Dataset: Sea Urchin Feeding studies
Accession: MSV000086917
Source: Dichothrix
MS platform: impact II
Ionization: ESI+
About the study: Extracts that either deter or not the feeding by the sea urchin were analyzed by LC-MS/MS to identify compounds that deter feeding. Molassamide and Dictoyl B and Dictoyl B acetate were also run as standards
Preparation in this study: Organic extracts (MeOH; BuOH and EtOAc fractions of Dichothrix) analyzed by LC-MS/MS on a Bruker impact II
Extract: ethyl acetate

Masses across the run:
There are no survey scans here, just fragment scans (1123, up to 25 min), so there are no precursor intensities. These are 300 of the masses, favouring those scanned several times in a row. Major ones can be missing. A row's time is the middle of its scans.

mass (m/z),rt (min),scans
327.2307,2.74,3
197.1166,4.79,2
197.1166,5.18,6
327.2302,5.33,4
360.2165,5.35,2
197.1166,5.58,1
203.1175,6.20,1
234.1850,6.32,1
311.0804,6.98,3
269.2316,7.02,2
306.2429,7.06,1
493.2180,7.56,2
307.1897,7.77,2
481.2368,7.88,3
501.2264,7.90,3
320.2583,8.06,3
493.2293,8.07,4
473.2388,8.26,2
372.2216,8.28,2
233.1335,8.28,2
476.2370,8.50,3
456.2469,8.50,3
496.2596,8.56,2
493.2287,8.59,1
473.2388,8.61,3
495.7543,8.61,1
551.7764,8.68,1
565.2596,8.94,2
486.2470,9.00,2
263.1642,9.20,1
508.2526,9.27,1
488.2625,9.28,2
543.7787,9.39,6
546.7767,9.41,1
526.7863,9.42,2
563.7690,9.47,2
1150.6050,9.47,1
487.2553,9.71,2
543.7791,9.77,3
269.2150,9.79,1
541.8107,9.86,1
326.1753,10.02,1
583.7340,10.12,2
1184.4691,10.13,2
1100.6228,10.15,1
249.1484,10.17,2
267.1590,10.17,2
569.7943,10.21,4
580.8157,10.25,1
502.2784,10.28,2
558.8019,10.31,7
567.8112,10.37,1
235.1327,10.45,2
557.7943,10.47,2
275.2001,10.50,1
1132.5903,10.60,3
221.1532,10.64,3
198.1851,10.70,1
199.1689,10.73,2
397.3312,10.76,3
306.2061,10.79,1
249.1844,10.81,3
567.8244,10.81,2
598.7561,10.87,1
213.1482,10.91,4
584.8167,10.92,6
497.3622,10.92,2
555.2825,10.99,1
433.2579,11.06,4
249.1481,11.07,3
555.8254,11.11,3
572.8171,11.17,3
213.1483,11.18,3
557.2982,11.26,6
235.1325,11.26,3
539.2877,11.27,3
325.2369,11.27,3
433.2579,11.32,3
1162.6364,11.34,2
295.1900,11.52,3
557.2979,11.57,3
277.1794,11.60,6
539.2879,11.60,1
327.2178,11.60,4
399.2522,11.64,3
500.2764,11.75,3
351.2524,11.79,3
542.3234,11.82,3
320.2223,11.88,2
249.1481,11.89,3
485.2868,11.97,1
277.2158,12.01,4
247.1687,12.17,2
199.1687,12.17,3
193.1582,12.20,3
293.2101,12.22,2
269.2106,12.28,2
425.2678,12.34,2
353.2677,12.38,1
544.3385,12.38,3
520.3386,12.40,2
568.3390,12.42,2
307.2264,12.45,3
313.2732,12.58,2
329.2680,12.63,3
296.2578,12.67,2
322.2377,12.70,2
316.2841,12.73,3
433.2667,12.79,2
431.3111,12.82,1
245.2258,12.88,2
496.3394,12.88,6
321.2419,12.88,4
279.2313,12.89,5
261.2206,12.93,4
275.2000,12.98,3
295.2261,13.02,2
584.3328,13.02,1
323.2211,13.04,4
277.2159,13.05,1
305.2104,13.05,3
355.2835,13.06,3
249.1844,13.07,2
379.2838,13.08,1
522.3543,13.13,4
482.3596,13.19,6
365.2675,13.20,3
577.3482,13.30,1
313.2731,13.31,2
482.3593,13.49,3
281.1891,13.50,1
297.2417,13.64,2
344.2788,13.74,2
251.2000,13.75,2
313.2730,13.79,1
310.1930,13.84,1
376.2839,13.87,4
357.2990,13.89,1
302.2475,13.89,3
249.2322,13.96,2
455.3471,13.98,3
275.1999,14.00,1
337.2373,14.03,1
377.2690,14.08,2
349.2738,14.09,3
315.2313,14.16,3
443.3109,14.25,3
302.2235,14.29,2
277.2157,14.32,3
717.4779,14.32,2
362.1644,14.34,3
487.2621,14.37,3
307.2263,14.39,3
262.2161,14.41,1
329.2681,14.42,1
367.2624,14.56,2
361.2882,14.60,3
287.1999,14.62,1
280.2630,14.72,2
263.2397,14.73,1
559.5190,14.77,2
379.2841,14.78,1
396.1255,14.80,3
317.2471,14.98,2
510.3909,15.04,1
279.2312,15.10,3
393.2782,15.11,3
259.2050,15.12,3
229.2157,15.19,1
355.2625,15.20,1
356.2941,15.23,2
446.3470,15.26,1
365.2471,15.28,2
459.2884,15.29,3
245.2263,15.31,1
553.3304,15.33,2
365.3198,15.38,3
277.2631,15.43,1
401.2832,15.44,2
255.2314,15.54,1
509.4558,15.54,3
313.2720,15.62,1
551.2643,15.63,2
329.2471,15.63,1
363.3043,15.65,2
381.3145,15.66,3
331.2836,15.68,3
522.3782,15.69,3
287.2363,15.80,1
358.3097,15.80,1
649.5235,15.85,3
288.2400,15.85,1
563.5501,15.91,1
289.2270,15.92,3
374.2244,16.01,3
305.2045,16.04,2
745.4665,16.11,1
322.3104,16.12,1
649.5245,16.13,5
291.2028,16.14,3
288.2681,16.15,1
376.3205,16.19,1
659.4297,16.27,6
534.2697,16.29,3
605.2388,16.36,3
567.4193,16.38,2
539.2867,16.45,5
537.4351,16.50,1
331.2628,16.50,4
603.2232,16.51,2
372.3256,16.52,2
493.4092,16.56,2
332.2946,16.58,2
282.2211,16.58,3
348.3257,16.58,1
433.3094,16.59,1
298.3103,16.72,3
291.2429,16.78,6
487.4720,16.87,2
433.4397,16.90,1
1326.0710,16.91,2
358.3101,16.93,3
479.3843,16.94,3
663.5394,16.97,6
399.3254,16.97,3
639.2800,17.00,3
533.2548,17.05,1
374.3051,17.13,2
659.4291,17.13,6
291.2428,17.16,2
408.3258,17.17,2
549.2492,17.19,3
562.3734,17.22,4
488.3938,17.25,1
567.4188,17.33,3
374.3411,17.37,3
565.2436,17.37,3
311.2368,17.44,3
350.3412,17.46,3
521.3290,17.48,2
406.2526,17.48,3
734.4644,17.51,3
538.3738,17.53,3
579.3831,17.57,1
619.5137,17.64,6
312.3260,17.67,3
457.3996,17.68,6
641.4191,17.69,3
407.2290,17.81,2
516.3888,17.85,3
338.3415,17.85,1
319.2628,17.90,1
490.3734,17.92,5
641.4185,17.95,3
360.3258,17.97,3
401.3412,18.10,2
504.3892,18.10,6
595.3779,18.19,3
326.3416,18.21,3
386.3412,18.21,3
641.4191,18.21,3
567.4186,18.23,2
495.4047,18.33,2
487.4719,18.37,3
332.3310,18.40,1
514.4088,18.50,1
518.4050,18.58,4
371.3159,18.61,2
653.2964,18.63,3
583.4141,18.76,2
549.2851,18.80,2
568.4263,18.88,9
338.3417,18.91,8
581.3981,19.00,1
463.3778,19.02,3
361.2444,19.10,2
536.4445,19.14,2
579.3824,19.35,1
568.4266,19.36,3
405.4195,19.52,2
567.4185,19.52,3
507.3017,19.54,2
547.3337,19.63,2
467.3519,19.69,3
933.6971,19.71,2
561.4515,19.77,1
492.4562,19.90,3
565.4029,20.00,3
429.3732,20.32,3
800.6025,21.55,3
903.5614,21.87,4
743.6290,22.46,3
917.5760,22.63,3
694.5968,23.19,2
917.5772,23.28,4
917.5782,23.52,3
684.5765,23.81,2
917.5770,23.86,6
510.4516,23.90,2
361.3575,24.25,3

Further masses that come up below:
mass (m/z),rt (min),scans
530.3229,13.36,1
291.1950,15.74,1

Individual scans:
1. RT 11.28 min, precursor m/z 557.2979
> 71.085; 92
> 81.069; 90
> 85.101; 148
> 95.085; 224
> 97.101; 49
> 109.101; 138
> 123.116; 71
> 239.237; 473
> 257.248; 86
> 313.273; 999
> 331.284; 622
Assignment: Fragment formulas: 331.284 C19H39O4+, 313.273 C19H37O3+, 239.237 C16H31O+, 95.085 C7H11+. Probably SQMG 16:0, C25H48O11S, as [M+H]+. (p = 0.70)

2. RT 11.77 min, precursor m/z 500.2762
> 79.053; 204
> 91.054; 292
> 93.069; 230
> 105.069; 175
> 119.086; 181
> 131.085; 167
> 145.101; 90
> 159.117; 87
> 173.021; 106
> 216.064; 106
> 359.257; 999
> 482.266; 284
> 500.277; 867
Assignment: Lipid: LPE 20:5 (C25H42NO7P, [M+H]+).

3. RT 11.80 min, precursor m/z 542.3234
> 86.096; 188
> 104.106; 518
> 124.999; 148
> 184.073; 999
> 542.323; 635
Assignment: [M+H]+ of LPC 20:5, C28H48NO7P (rule-based lipid annotation).

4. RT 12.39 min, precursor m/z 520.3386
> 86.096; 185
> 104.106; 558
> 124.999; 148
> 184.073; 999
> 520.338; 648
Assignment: Level 3: LPC 18:2 | C26H50NO7P | [M+H]+.

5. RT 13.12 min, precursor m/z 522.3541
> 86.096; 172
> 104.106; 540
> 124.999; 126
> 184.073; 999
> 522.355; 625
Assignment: Fragments are those of a lysophosphatidylcholine. Mass fits LPC 18:1, C26H52NO7P, as [M+H]+.

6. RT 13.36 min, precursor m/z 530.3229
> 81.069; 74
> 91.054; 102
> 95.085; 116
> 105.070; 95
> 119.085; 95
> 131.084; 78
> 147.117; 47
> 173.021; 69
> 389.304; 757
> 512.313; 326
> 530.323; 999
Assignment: LPE 22:4, C27H48NO7P, [M+H]+; lysophosphatidylethanolamine by its class-specific fragments.

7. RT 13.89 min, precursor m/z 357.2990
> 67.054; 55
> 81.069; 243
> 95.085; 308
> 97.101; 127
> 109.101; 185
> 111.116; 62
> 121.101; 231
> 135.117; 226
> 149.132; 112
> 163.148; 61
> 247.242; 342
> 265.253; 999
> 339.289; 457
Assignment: Assigned ions: 339.289 C21H39O3+, 265.253 C18H33O+, 247.242 C18H31+. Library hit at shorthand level: MG 18:1 | C21H40O4 | [M+H]+. Double-bond position and branching are not determined.

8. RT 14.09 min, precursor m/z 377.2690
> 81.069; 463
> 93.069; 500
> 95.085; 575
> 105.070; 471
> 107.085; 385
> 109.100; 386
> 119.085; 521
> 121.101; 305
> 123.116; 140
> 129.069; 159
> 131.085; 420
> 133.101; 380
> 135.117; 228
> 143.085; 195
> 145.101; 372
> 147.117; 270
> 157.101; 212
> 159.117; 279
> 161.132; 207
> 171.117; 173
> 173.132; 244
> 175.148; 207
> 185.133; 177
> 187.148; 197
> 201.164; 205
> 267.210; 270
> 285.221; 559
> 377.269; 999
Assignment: Fragments: 285.221 C20H29O+, 119.085 C9H11+, 105.070 C8H9+, 95.085 C7H11+, 93.069 C7H9+, 81.069 C6H9+. Probably MG 20:5, C23H36O4, as [M+H]+. (p = 0.79)

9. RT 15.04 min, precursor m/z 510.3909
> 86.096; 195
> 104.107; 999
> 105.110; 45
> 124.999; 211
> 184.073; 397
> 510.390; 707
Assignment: [M+H]+ of LPC O-18:0, C26H56NO6P; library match, given at the level the spectrum supports. Branching and the place of the chain on the backbone are not determined.

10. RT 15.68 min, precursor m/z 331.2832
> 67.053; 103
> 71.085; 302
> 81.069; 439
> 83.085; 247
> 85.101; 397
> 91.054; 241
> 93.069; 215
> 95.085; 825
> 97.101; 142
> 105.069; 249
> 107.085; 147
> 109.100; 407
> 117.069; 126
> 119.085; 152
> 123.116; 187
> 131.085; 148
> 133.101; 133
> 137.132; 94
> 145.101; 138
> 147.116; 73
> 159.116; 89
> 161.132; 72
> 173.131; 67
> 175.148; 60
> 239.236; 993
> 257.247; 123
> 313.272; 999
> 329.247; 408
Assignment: [M+H]+ of C19H38O4. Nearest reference: MG 16:0; the fit is partial. Ambiguous: Ceratodictyol fits too.

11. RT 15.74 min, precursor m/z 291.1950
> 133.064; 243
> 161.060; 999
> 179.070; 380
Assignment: Best structure, with high confidence: Octinoxate, CCCCC(CC)COC(=O)C=Cc1ccc(OC)cc1 (C18H26O3, [M+H]+). (p = 0.99).
Possible structures for C18H26O3 [M+H]+ (probability):
Octinoxate, CCCCC(CC)COC(=O)C=Cc1ccc(OC)cc1 (99%)
other (1%)

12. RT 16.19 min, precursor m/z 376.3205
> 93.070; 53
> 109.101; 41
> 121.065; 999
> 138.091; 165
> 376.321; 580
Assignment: Fragment formulas: 138.091 C8H12NO+, 121.065 C8H9O+, 93.070 C7H9+. Likely N-[2-(4-hydroxyphenyl)ethyl]hexadecanamide, CCCCCCCCCCCCCCCC(=O)NCCc1ccc(O)cc1 or a close isomer (C24H41NO2, [M+H]+). (p = 0.85).
Possible structures for C24H41NO2 [M+H]+ (probability):
N-[2-(4-hydroxyphenyl)ethyl]hexadecanamide, CCCCCCCCCCCCCCCC(=O)NCCc1ccc(O)cc1 (49%)
other (51%)

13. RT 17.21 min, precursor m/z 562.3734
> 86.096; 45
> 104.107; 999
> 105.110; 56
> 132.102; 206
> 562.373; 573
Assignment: Tentatively LDGCC 22:6, CCC=CCC=CCC=CCC=CCC=CCC=CCCC(=O)OCC(O)COC(OCC[N+](C)(C)C)C(=O)[O-] or a related isomer (C32H51NO7, [M+H]+). (p = 0.66)

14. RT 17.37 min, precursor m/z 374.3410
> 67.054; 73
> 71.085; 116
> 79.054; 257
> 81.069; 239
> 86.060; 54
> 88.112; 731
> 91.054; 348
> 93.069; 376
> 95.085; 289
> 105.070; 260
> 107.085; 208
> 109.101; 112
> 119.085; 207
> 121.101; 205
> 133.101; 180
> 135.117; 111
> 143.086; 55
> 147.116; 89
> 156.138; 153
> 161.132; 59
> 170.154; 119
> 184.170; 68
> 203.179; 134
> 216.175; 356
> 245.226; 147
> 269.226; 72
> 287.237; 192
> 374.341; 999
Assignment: Fragments: 95.085 C7H11+, 93.069 C7H9+, 91.054 C7H7+, 88.112 C5H14N+. Tentatively N-butylhenicosa-5,8,11,14-tetraenamide, CCCCCCC=CCC=CCC=CCC=CCCCC(=O)NCCCC or a related isomer (C25H43NO, [M+H]+). (p = 0.52)

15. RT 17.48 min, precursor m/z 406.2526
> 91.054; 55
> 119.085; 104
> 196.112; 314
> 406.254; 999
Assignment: Peaks explained: 196.112 C14H14N+, 119.085 C9H11+, 91.054 C7H7+. Likely diAMS, CC(C)(c1ccccc1)c1ccc(Nc2ccc(C(C)(C)c3ccccc3)cc2)cc1 (C30H31N, [M+H]+). (p = 0.83).
Possible structures for C30H31N [M+H]+ (probability):
diAMS, CC(C)(c1ccccc1)c1ccc(Nc2ccc(C(C)(C)c3ccccc3)cc2)cc1 (83%)
other (17%)

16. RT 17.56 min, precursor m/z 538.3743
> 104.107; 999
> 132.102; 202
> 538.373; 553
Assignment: Likely LDGCC 20:4, CCC=CCC=CCC=CCC=CCCCCCCC(=O)OCC(O)COC(OCC[N+](C)(C)C)C(=O)[O-] or a close isomer (C30H51NO7, [M+H]+). (p = 0.80).
Possible structures for C30H51NO7 [M+H]+ (probability):
LDGCC 20:4, CCC=CCC=CCC=CCC=CCCCCCCC(=O)OCC(O)COC(OCC[N+](C)(C)C)C(=O)[O-] (35%)
other (65%)

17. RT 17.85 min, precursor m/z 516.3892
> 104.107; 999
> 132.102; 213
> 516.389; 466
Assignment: Assigned ions: 132.102 C6H14NO2+, 104.107 C5H14NO+. Tentatively LDGCC 18:1, CCCCCCCCC=CCCCCCCCC(=O)OCC(O)COC(OCC[N+](C)(C)C)C(=O)[O-] or a related isomer (C28H53NO7, [M+H]+). (p = 0.63)

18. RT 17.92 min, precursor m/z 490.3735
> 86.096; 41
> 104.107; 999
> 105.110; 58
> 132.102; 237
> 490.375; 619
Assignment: Fragments: 132.102 C6H14NO2+, 104.107 C5H14NO+, 86.096 C5H12N+. Likely LDGCC 16:0, CCCCCCCCCCCCCCCC(=O)OCC(O)COC(OCC[N+](C)(C)C)C(=O)[O-] or a close isomer (C26H51NO7, [M+H]+). (p = 0.84)

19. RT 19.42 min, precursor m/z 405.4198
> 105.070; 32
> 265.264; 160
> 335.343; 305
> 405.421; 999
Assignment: Fragment formulas: 335.343 C22H43N2+, 105.070 C8H9+. Tentatively 1-decyl-2-nonyl-3-pentylimidazol-3-ium, CCCCCCCCCCn1cc[n+](CCCCC)c1CCCCCCCCC or a related isomer (C27H53N2, [M]+). (p = 0.51).
Possible structures for C27H53N2 [M]+ (probability):
1-decyl-2-nonyl-3-pentylimidazol-3-ium, CCCCCCCCCCn1cc[n+](CCCCC)c1CCCCCCCCC (33%)
1-octyl-3-pentyl-2-undecylimidazol-3-ium, CCCCCCCCCCCc1n(CCCCCCCC)cc[n+]1CCCCC (4%)
other (63%)

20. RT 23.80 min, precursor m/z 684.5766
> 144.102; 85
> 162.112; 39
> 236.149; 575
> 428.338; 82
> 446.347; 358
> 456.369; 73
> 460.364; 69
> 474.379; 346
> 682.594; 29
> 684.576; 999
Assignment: Fragments are those of a DGTS or DGTA betaine lipid. Mass fits DGTS 30:0, C40H77NO7, as [M+H]+.

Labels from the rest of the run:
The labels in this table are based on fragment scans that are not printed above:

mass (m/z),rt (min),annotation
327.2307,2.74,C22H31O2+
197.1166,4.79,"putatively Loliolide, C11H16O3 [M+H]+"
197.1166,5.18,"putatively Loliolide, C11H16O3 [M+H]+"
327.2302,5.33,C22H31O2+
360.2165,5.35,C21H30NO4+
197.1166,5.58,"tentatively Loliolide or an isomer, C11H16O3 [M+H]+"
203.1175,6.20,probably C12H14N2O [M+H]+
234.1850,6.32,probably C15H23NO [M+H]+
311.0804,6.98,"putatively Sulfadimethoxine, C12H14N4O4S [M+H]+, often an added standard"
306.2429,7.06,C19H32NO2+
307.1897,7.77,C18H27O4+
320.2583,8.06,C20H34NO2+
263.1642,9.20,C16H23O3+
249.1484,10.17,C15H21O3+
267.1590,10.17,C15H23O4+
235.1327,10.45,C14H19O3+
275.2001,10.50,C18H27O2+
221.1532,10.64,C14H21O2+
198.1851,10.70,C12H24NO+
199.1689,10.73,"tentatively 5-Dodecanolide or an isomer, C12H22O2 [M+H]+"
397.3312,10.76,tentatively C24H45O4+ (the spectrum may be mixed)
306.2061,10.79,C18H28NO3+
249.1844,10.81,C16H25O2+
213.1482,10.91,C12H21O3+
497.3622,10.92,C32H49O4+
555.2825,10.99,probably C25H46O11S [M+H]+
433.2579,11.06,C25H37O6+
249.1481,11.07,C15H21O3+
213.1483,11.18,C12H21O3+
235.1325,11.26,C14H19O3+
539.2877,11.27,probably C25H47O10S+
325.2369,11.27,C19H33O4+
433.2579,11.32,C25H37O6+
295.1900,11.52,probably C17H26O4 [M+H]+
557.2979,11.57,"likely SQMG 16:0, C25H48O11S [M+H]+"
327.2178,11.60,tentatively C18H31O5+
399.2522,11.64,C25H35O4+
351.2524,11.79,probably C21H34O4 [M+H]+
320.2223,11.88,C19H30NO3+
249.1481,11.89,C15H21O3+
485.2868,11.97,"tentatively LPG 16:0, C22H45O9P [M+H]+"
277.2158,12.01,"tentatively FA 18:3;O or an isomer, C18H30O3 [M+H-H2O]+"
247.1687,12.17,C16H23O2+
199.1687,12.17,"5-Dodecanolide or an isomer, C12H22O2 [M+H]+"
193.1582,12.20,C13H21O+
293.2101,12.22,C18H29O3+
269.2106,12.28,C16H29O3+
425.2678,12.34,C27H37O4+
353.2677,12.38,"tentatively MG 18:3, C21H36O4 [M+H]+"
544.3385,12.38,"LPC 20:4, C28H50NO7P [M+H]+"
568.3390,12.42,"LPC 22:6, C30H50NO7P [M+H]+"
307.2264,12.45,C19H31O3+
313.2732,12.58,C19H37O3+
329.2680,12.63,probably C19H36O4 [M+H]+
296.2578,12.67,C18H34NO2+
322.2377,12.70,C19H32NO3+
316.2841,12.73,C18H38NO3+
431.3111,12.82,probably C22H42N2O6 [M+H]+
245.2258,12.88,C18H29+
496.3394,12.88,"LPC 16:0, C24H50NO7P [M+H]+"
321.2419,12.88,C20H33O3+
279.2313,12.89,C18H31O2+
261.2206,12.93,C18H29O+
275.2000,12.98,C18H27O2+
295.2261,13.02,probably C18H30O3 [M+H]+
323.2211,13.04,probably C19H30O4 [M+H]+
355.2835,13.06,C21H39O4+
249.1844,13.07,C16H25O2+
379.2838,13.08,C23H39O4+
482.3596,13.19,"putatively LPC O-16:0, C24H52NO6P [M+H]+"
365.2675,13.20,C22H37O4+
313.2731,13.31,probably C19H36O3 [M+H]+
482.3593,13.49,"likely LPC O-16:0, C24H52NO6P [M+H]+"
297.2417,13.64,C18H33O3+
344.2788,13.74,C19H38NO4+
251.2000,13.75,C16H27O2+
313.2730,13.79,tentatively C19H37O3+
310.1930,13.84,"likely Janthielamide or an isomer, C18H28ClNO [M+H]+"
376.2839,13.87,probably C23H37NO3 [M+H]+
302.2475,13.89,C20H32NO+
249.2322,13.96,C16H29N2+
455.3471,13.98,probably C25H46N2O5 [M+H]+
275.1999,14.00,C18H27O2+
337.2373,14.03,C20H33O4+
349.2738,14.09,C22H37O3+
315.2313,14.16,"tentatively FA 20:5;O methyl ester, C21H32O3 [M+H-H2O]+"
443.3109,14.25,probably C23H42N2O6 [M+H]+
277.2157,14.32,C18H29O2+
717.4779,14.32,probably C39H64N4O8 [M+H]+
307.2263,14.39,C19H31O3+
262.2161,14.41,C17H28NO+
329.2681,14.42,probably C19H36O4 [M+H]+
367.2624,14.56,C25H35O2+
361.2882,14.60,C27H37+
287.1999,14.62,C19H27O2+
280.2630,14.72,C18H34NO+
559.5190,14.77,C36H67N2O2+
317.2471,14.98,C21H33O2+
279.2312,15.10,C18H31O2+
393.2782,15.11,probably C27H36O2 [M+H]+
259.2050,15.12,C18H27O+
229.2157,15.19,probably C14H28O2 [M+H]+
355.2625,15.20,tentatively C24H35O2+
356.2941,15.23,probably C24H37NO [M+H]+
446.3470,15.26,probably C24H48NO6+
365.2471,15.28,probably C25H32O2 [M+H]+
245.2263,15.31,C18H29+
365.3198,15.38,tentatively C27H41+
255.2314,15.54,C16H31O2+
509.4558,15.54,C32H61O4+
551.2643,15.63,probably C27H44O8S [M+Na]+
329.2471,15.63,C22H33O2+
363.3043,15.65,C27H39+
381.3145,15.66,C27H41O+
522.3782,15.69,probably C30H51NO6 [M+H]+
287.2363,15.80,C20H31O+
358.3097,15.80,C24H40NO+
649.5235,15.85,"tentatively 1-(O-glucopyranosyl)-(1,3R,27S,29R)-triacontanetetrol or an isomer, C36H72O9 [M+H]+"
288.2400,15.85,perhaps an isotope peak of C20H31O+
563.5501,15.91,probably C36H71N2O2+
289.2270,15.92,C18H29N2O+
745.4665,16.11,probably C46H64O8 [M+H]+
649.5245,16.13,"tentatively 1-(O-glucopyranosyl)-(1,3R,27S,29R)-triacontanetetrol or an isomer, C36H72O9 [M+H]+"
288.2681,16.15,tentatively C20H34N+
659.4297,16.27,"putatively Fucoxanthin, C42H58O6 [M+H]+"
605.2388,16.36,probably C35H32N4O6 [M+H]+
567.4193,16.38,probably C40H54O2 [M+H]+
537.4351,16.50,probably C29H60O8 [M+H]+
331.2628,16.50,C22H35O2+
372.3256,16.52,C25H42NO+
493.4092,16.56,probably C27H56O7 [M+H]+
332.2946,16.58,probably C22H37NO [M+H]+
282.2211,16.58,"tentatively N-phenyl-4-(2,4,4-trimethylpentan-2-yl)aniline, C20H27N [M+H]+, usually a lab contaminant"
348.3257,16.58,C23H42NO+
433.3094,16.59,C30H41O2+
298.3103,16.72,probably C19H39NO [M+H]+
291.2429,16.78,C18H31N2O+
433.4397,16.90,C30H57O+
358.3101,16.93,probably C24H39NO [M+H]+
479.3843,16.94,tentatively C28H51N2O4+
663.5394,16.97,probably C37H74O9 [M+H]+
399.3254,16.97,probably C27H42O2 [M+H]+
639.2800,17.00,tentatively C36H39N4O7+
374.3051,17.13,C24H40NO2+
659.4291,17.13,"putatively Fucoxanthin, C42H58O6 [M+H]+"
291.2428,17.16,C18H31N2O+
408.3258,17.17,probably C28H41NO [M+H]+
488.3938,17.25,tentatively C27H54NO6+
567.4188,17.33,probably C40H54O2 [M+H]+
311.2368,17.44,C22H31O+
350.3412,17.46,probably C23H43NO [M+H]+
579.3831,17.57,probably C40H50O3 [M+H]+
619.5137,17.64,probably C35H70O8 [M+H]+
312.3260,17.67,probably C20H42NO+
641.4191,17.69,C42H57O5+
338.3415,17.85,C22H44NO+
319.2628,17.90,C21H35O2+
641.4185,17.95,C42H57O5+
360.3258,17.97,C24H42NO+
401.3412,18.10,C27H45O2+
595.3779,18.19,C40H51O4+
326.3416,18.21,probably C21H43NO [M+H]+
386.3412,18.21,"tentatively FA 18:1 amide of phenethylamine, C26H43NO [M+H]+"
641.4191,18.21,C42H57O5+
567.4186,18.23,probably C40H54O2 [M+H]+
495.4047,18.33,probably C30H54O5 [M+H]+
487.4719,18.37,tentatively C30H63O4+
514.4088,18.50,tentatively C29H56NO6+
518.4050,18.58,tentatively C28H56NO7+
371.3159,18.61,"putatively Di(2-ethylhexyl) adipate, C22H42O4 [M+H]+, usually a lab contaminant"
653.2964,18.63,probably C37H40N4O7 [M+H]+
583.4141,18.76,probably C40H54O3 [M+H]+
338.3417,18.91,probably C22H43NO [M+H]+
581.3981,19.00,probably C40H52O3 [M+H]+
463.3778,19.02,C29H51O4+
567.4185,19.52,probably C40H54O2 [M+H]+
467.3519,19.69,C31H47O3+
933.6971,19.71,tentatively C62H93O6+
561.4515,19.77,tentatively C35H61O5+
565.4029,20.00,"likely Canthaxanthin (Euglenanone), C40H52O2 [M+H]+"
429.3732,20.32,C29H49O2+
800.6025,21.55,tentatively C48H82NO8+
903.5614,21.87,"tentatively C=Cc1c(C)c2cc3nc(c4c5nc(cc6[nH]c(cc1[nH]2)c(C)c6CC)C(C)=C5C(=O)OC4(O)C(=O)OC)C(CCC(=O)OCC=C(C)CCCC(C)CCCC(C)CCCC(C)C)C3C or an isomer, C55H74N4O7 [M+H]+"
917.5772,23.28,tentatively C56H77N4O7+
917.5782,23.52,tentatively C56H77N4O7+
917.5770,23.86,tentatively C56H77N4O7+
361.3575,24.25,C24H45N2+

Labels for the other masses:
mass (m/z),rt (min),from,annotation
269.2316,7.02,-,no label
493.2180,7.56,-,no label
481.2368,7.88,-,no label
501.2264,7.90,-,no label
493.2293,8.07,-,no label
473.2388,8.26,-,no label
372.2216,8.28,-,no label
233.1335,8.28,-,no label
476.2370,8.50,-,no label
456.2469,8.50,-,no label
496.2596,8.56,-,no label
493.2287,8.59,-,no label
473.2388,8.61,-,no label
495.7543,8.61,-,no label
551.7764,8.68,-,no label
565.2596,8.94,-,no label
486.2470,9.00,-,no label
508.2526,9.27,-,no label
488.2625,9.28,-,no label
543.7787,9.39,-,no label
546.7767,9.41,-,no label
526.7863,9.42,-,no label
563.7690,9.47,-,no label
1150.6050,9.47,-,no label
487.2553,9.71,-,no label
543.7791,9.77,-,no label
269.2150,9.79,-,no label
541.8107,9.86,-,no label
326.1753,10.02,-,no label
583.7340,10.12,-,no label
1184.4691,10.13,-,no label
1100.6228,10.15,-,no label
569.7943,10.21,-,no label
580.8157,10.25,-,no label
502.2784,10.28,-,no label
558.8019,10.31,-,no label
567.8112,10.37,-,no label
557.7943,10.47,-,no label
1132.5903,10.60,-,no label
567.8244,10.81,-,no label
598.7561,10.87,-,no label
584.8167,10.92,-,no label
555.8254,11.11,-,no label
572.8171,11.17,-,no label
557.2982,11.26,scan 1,"likely SQMG 16:0, C25H48O11S [M+H]+"
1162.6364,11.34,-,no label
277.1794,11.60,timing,probably [M+H-H2O]+ of the molecule that gives 295.1900 (C17H26O4)
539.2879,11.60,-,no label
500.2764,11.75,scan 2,"LPE 20:5, C25H42NO7P [M+H]+"
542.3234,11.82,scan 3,"LPC 20:5, C28H48NO7P [M+H]+"
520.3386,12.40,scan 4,"LPC 18:2, C26H50NO7P [M+H]+"
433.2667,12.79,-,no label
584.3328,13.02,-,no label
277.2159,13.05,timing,probably [M+H-H2O]+ of the molecule that gives 295.2261 (C18H30O3)
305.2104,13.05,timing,probably [M+H-H2O]+ of the molecule that gives 323.2211 (C19H30O4)
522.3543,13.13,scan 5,"LPC 18:1, C26H52NO7P [M+H]+"
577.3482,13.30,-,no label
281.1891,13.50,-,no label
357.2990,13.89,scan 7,"putatively MG 18:1, C21H40O4 [M+H]+"
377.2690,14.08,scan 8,"likely MG 20:5, C23H36O4 [M+H]+"
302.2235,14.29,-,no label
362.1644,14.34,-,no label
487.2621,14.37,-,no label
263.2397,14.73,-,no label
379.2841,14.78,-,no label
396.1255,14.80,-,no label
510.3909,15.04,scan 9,"putatively LPC O-18:0, C26H56NO6P [M+H]+"
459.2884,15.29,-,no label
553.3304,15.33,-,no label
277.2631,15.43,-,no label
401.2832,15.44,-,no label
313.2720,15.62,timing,probably [M+H-H2O]+ of the molecule that gives 331.2836 (tentatively MG 16:0 or an isomer)
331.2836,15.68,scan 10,"tentatively MG 16:0 or an isomer, C19H38O4 [M+H]+"
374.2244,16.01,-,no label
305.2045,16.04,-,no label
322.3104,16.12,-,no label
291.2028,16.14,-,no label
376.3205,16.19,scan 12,"likely N-[2-(4-hydroxyphenyl)ethyl]hexadecanamide or an isomer, C24H41NO2 [M+H]+"
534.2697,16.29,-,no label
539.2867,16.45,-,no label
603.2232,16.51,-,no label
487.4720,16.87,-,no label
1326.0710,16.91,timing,probably [2M+H]+ of the molecule that gives 663.5394 (C37H74O9)
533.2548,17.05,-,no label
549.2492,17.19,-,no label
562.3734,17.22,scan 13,"tentatively LDGCC 22:6 or an isomer, C32H51NO7 [M+H]+"
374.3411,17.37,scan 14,"tentatively N-butylhenicosa-5,8,11,14-tetraenamide or an isomer, C25H43NO [M+H]+"
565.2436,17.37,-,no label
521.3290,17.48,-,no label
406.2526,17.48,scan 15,"likely diAMS, C30H31N [M+H]+, usually a lab contaminant"
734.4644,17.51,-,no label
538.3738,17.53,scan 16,"likely LDGCC 20:4 or an isomer, C30H51NO7 [M+H]+"
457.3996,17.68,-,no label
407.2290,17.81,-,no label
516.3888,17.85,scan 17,"tentatively LDGCC 18:1 or an isomer, C28H53NO7 [M+H]+"
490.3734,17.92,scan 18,"likely LDGCC 16:0 or an isomer, C26H51NO7 [M+H]+"
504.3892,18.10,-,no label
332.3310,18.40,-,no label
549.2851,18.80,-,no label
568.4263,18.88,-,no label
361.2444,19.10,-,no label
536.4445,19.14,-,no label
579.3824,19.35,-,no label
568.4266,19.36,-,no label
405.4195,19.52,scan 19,"tentatively 1-decyl-2-nonyl-3-pentylimidazol-3-ium or an isomer, C27H53N2 [M]+"
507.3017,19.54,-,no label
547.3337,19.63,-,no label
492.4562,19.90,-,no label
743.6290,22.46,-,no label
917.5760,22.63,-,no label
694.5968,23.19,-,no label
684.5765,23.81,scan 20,"DGTS 30:0, C40H77NO7 [M+H]+"
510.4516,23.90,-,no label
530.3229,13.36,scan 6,"LPE 22:4, C27H48NO7P [M+H]+"
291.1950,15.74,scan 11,"Octinoxate, C18H26O3 [M+H]+, usually a lab contaminant"

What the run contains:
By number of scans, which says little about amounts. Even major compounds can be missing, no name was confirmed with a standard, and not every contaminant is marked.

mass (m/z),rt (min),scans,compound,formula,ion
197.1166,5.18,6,putatively Loliolide,C11H16O3,[M+H]+
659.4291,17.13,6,putatively Fucoxanthin,C42H58O6,[M+H]+
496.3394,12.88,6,LPC 16:0,C24H50NO7P,[M+H]+
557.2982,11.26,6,likely SQMG 16:0,C25H48O11S,[M+H]+
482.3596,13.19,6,putatively LPC O-16:0,C24H52NO6P,[M+H]+
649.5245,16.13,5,"tentatively 1-(O-glucopyranosyl)-(1,3R,27S,29R)-triacontanetetrol or an isomer",C36H72O9,[M+H]+
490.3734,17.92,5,likely LDGCC 16:0 or an isomer,C26H51NO7,[M+H]+
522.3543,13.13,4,LPC 18:1,C26H52NO7P,[M+H]+
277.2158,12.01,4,tentatively FA 18:3;O or an isomer,C18H30O3,[M+H-H2O]+
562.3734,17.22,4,tentatively LDGCC 22:6 or an isomer,C32H51NO7,[M+H]+
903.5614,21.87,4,tentatively C=Cc1c(C)c2cc3nc(c4c5nc(cc6[nH]c(cc1[nH]2)c(C)c6CC)C(C)=C5C(=O)OC4(O)C(=O)OC)C(CCC(=O)OCC=C(C)CCCC(C)CCCC(C)CCCC(C)C)C3C or an isomer,C55H74N4O7,[M+H]+
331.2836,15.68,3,tentatively MG 16:0 or an isomer,C19H38O4,[M+H]+
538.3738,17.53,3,likely LDGCC 20:4 or an isomer,C30H51NO7,[M+H]+
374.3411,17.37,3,"tentatively N-butylhenicosa-5,8,11,14-tetraenamide or an isomer",C25H43NO,[M+H]+
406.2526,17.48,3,"likely diAMS, usually a lab contaminant",C30H31N,[M+H]+
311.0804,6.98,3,"putatively Sulfadimethoxine, often an added standard",C12H14N4O4S,[M+H]+
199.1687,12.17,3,5-Dodecanolide or an isomer,C12H22O2,[M+H]+
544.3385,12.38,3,LPC 20:4,C28H50NO7P,[M+H]+
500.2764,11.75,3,LPE 20:5,C25H42NO7P,[M+H]+
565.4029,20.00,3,likely Canthaxanthin (Euglenanone),C40H52O2,[M+H]+
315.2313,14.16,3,tentatively FA 20:5;O methyl ester,C21H32O3,[M+H-H2O]+
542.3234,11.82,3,LPC 20:5,C28H48NO7P,[M+H]+
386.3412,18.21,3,tentatively FA 18:1 amide of phenethylamine,C26H43NO,[M+H]+
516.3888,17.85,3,tentatively LDGCC 18:1 or an isomer,C28H53NO7,[M+H]+
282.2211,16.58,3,"tentatively N-phenyl-4-(2,4,4-trimethylpentan-2-yl)aniline, usually a lab contaminant",C20H27N,[M+H]+
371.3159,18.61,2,"putatively Di(2-ethylhexyl) adipate, usually a lab contaminant",C22H42O4,[M+H]+
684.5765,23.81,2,DGTS 30:0,C40H77NO7,[M+H]+
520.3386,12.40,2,LPC 18:2,C26H50NO7P,[M+H]+
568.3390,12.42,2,LPC 22:6,C30H50NO7P,[M+H]+
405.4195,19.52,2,tentatively 1-decyl-2-nonyl-3-pentylimidazol-3-ium or an isomer,C27H53N2,[M]+
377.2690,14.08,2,likely MG 20:5,C23H36O4,[M+H]+
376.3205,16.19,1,likely N-[2-(4-hydroxyphenyl)ethyl]hexadecanamide or an isomer,C24H41NO2,[M+H]+
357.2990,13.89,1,putatively MG 18:1,C21H40O4,[M+H]+
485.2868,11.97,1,tentatively LPG 16:0,C22H45O9P,[M+H]+
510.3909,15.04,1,putatively LPC O-18:0,C26H56NO6P,[M+H]+
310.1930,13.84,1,likely Janthielamide or an isomer,C18H28ClNO,[M+H]+
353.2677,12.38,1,tentatively MG 18:3,C21H36O4,[M+H]+
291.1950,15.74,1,"Octinoxate, usually a lab contaminant",C18H26O3,[M+H]+
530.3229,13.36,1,LPE 22:4,C27H48NO7P,[M+H]+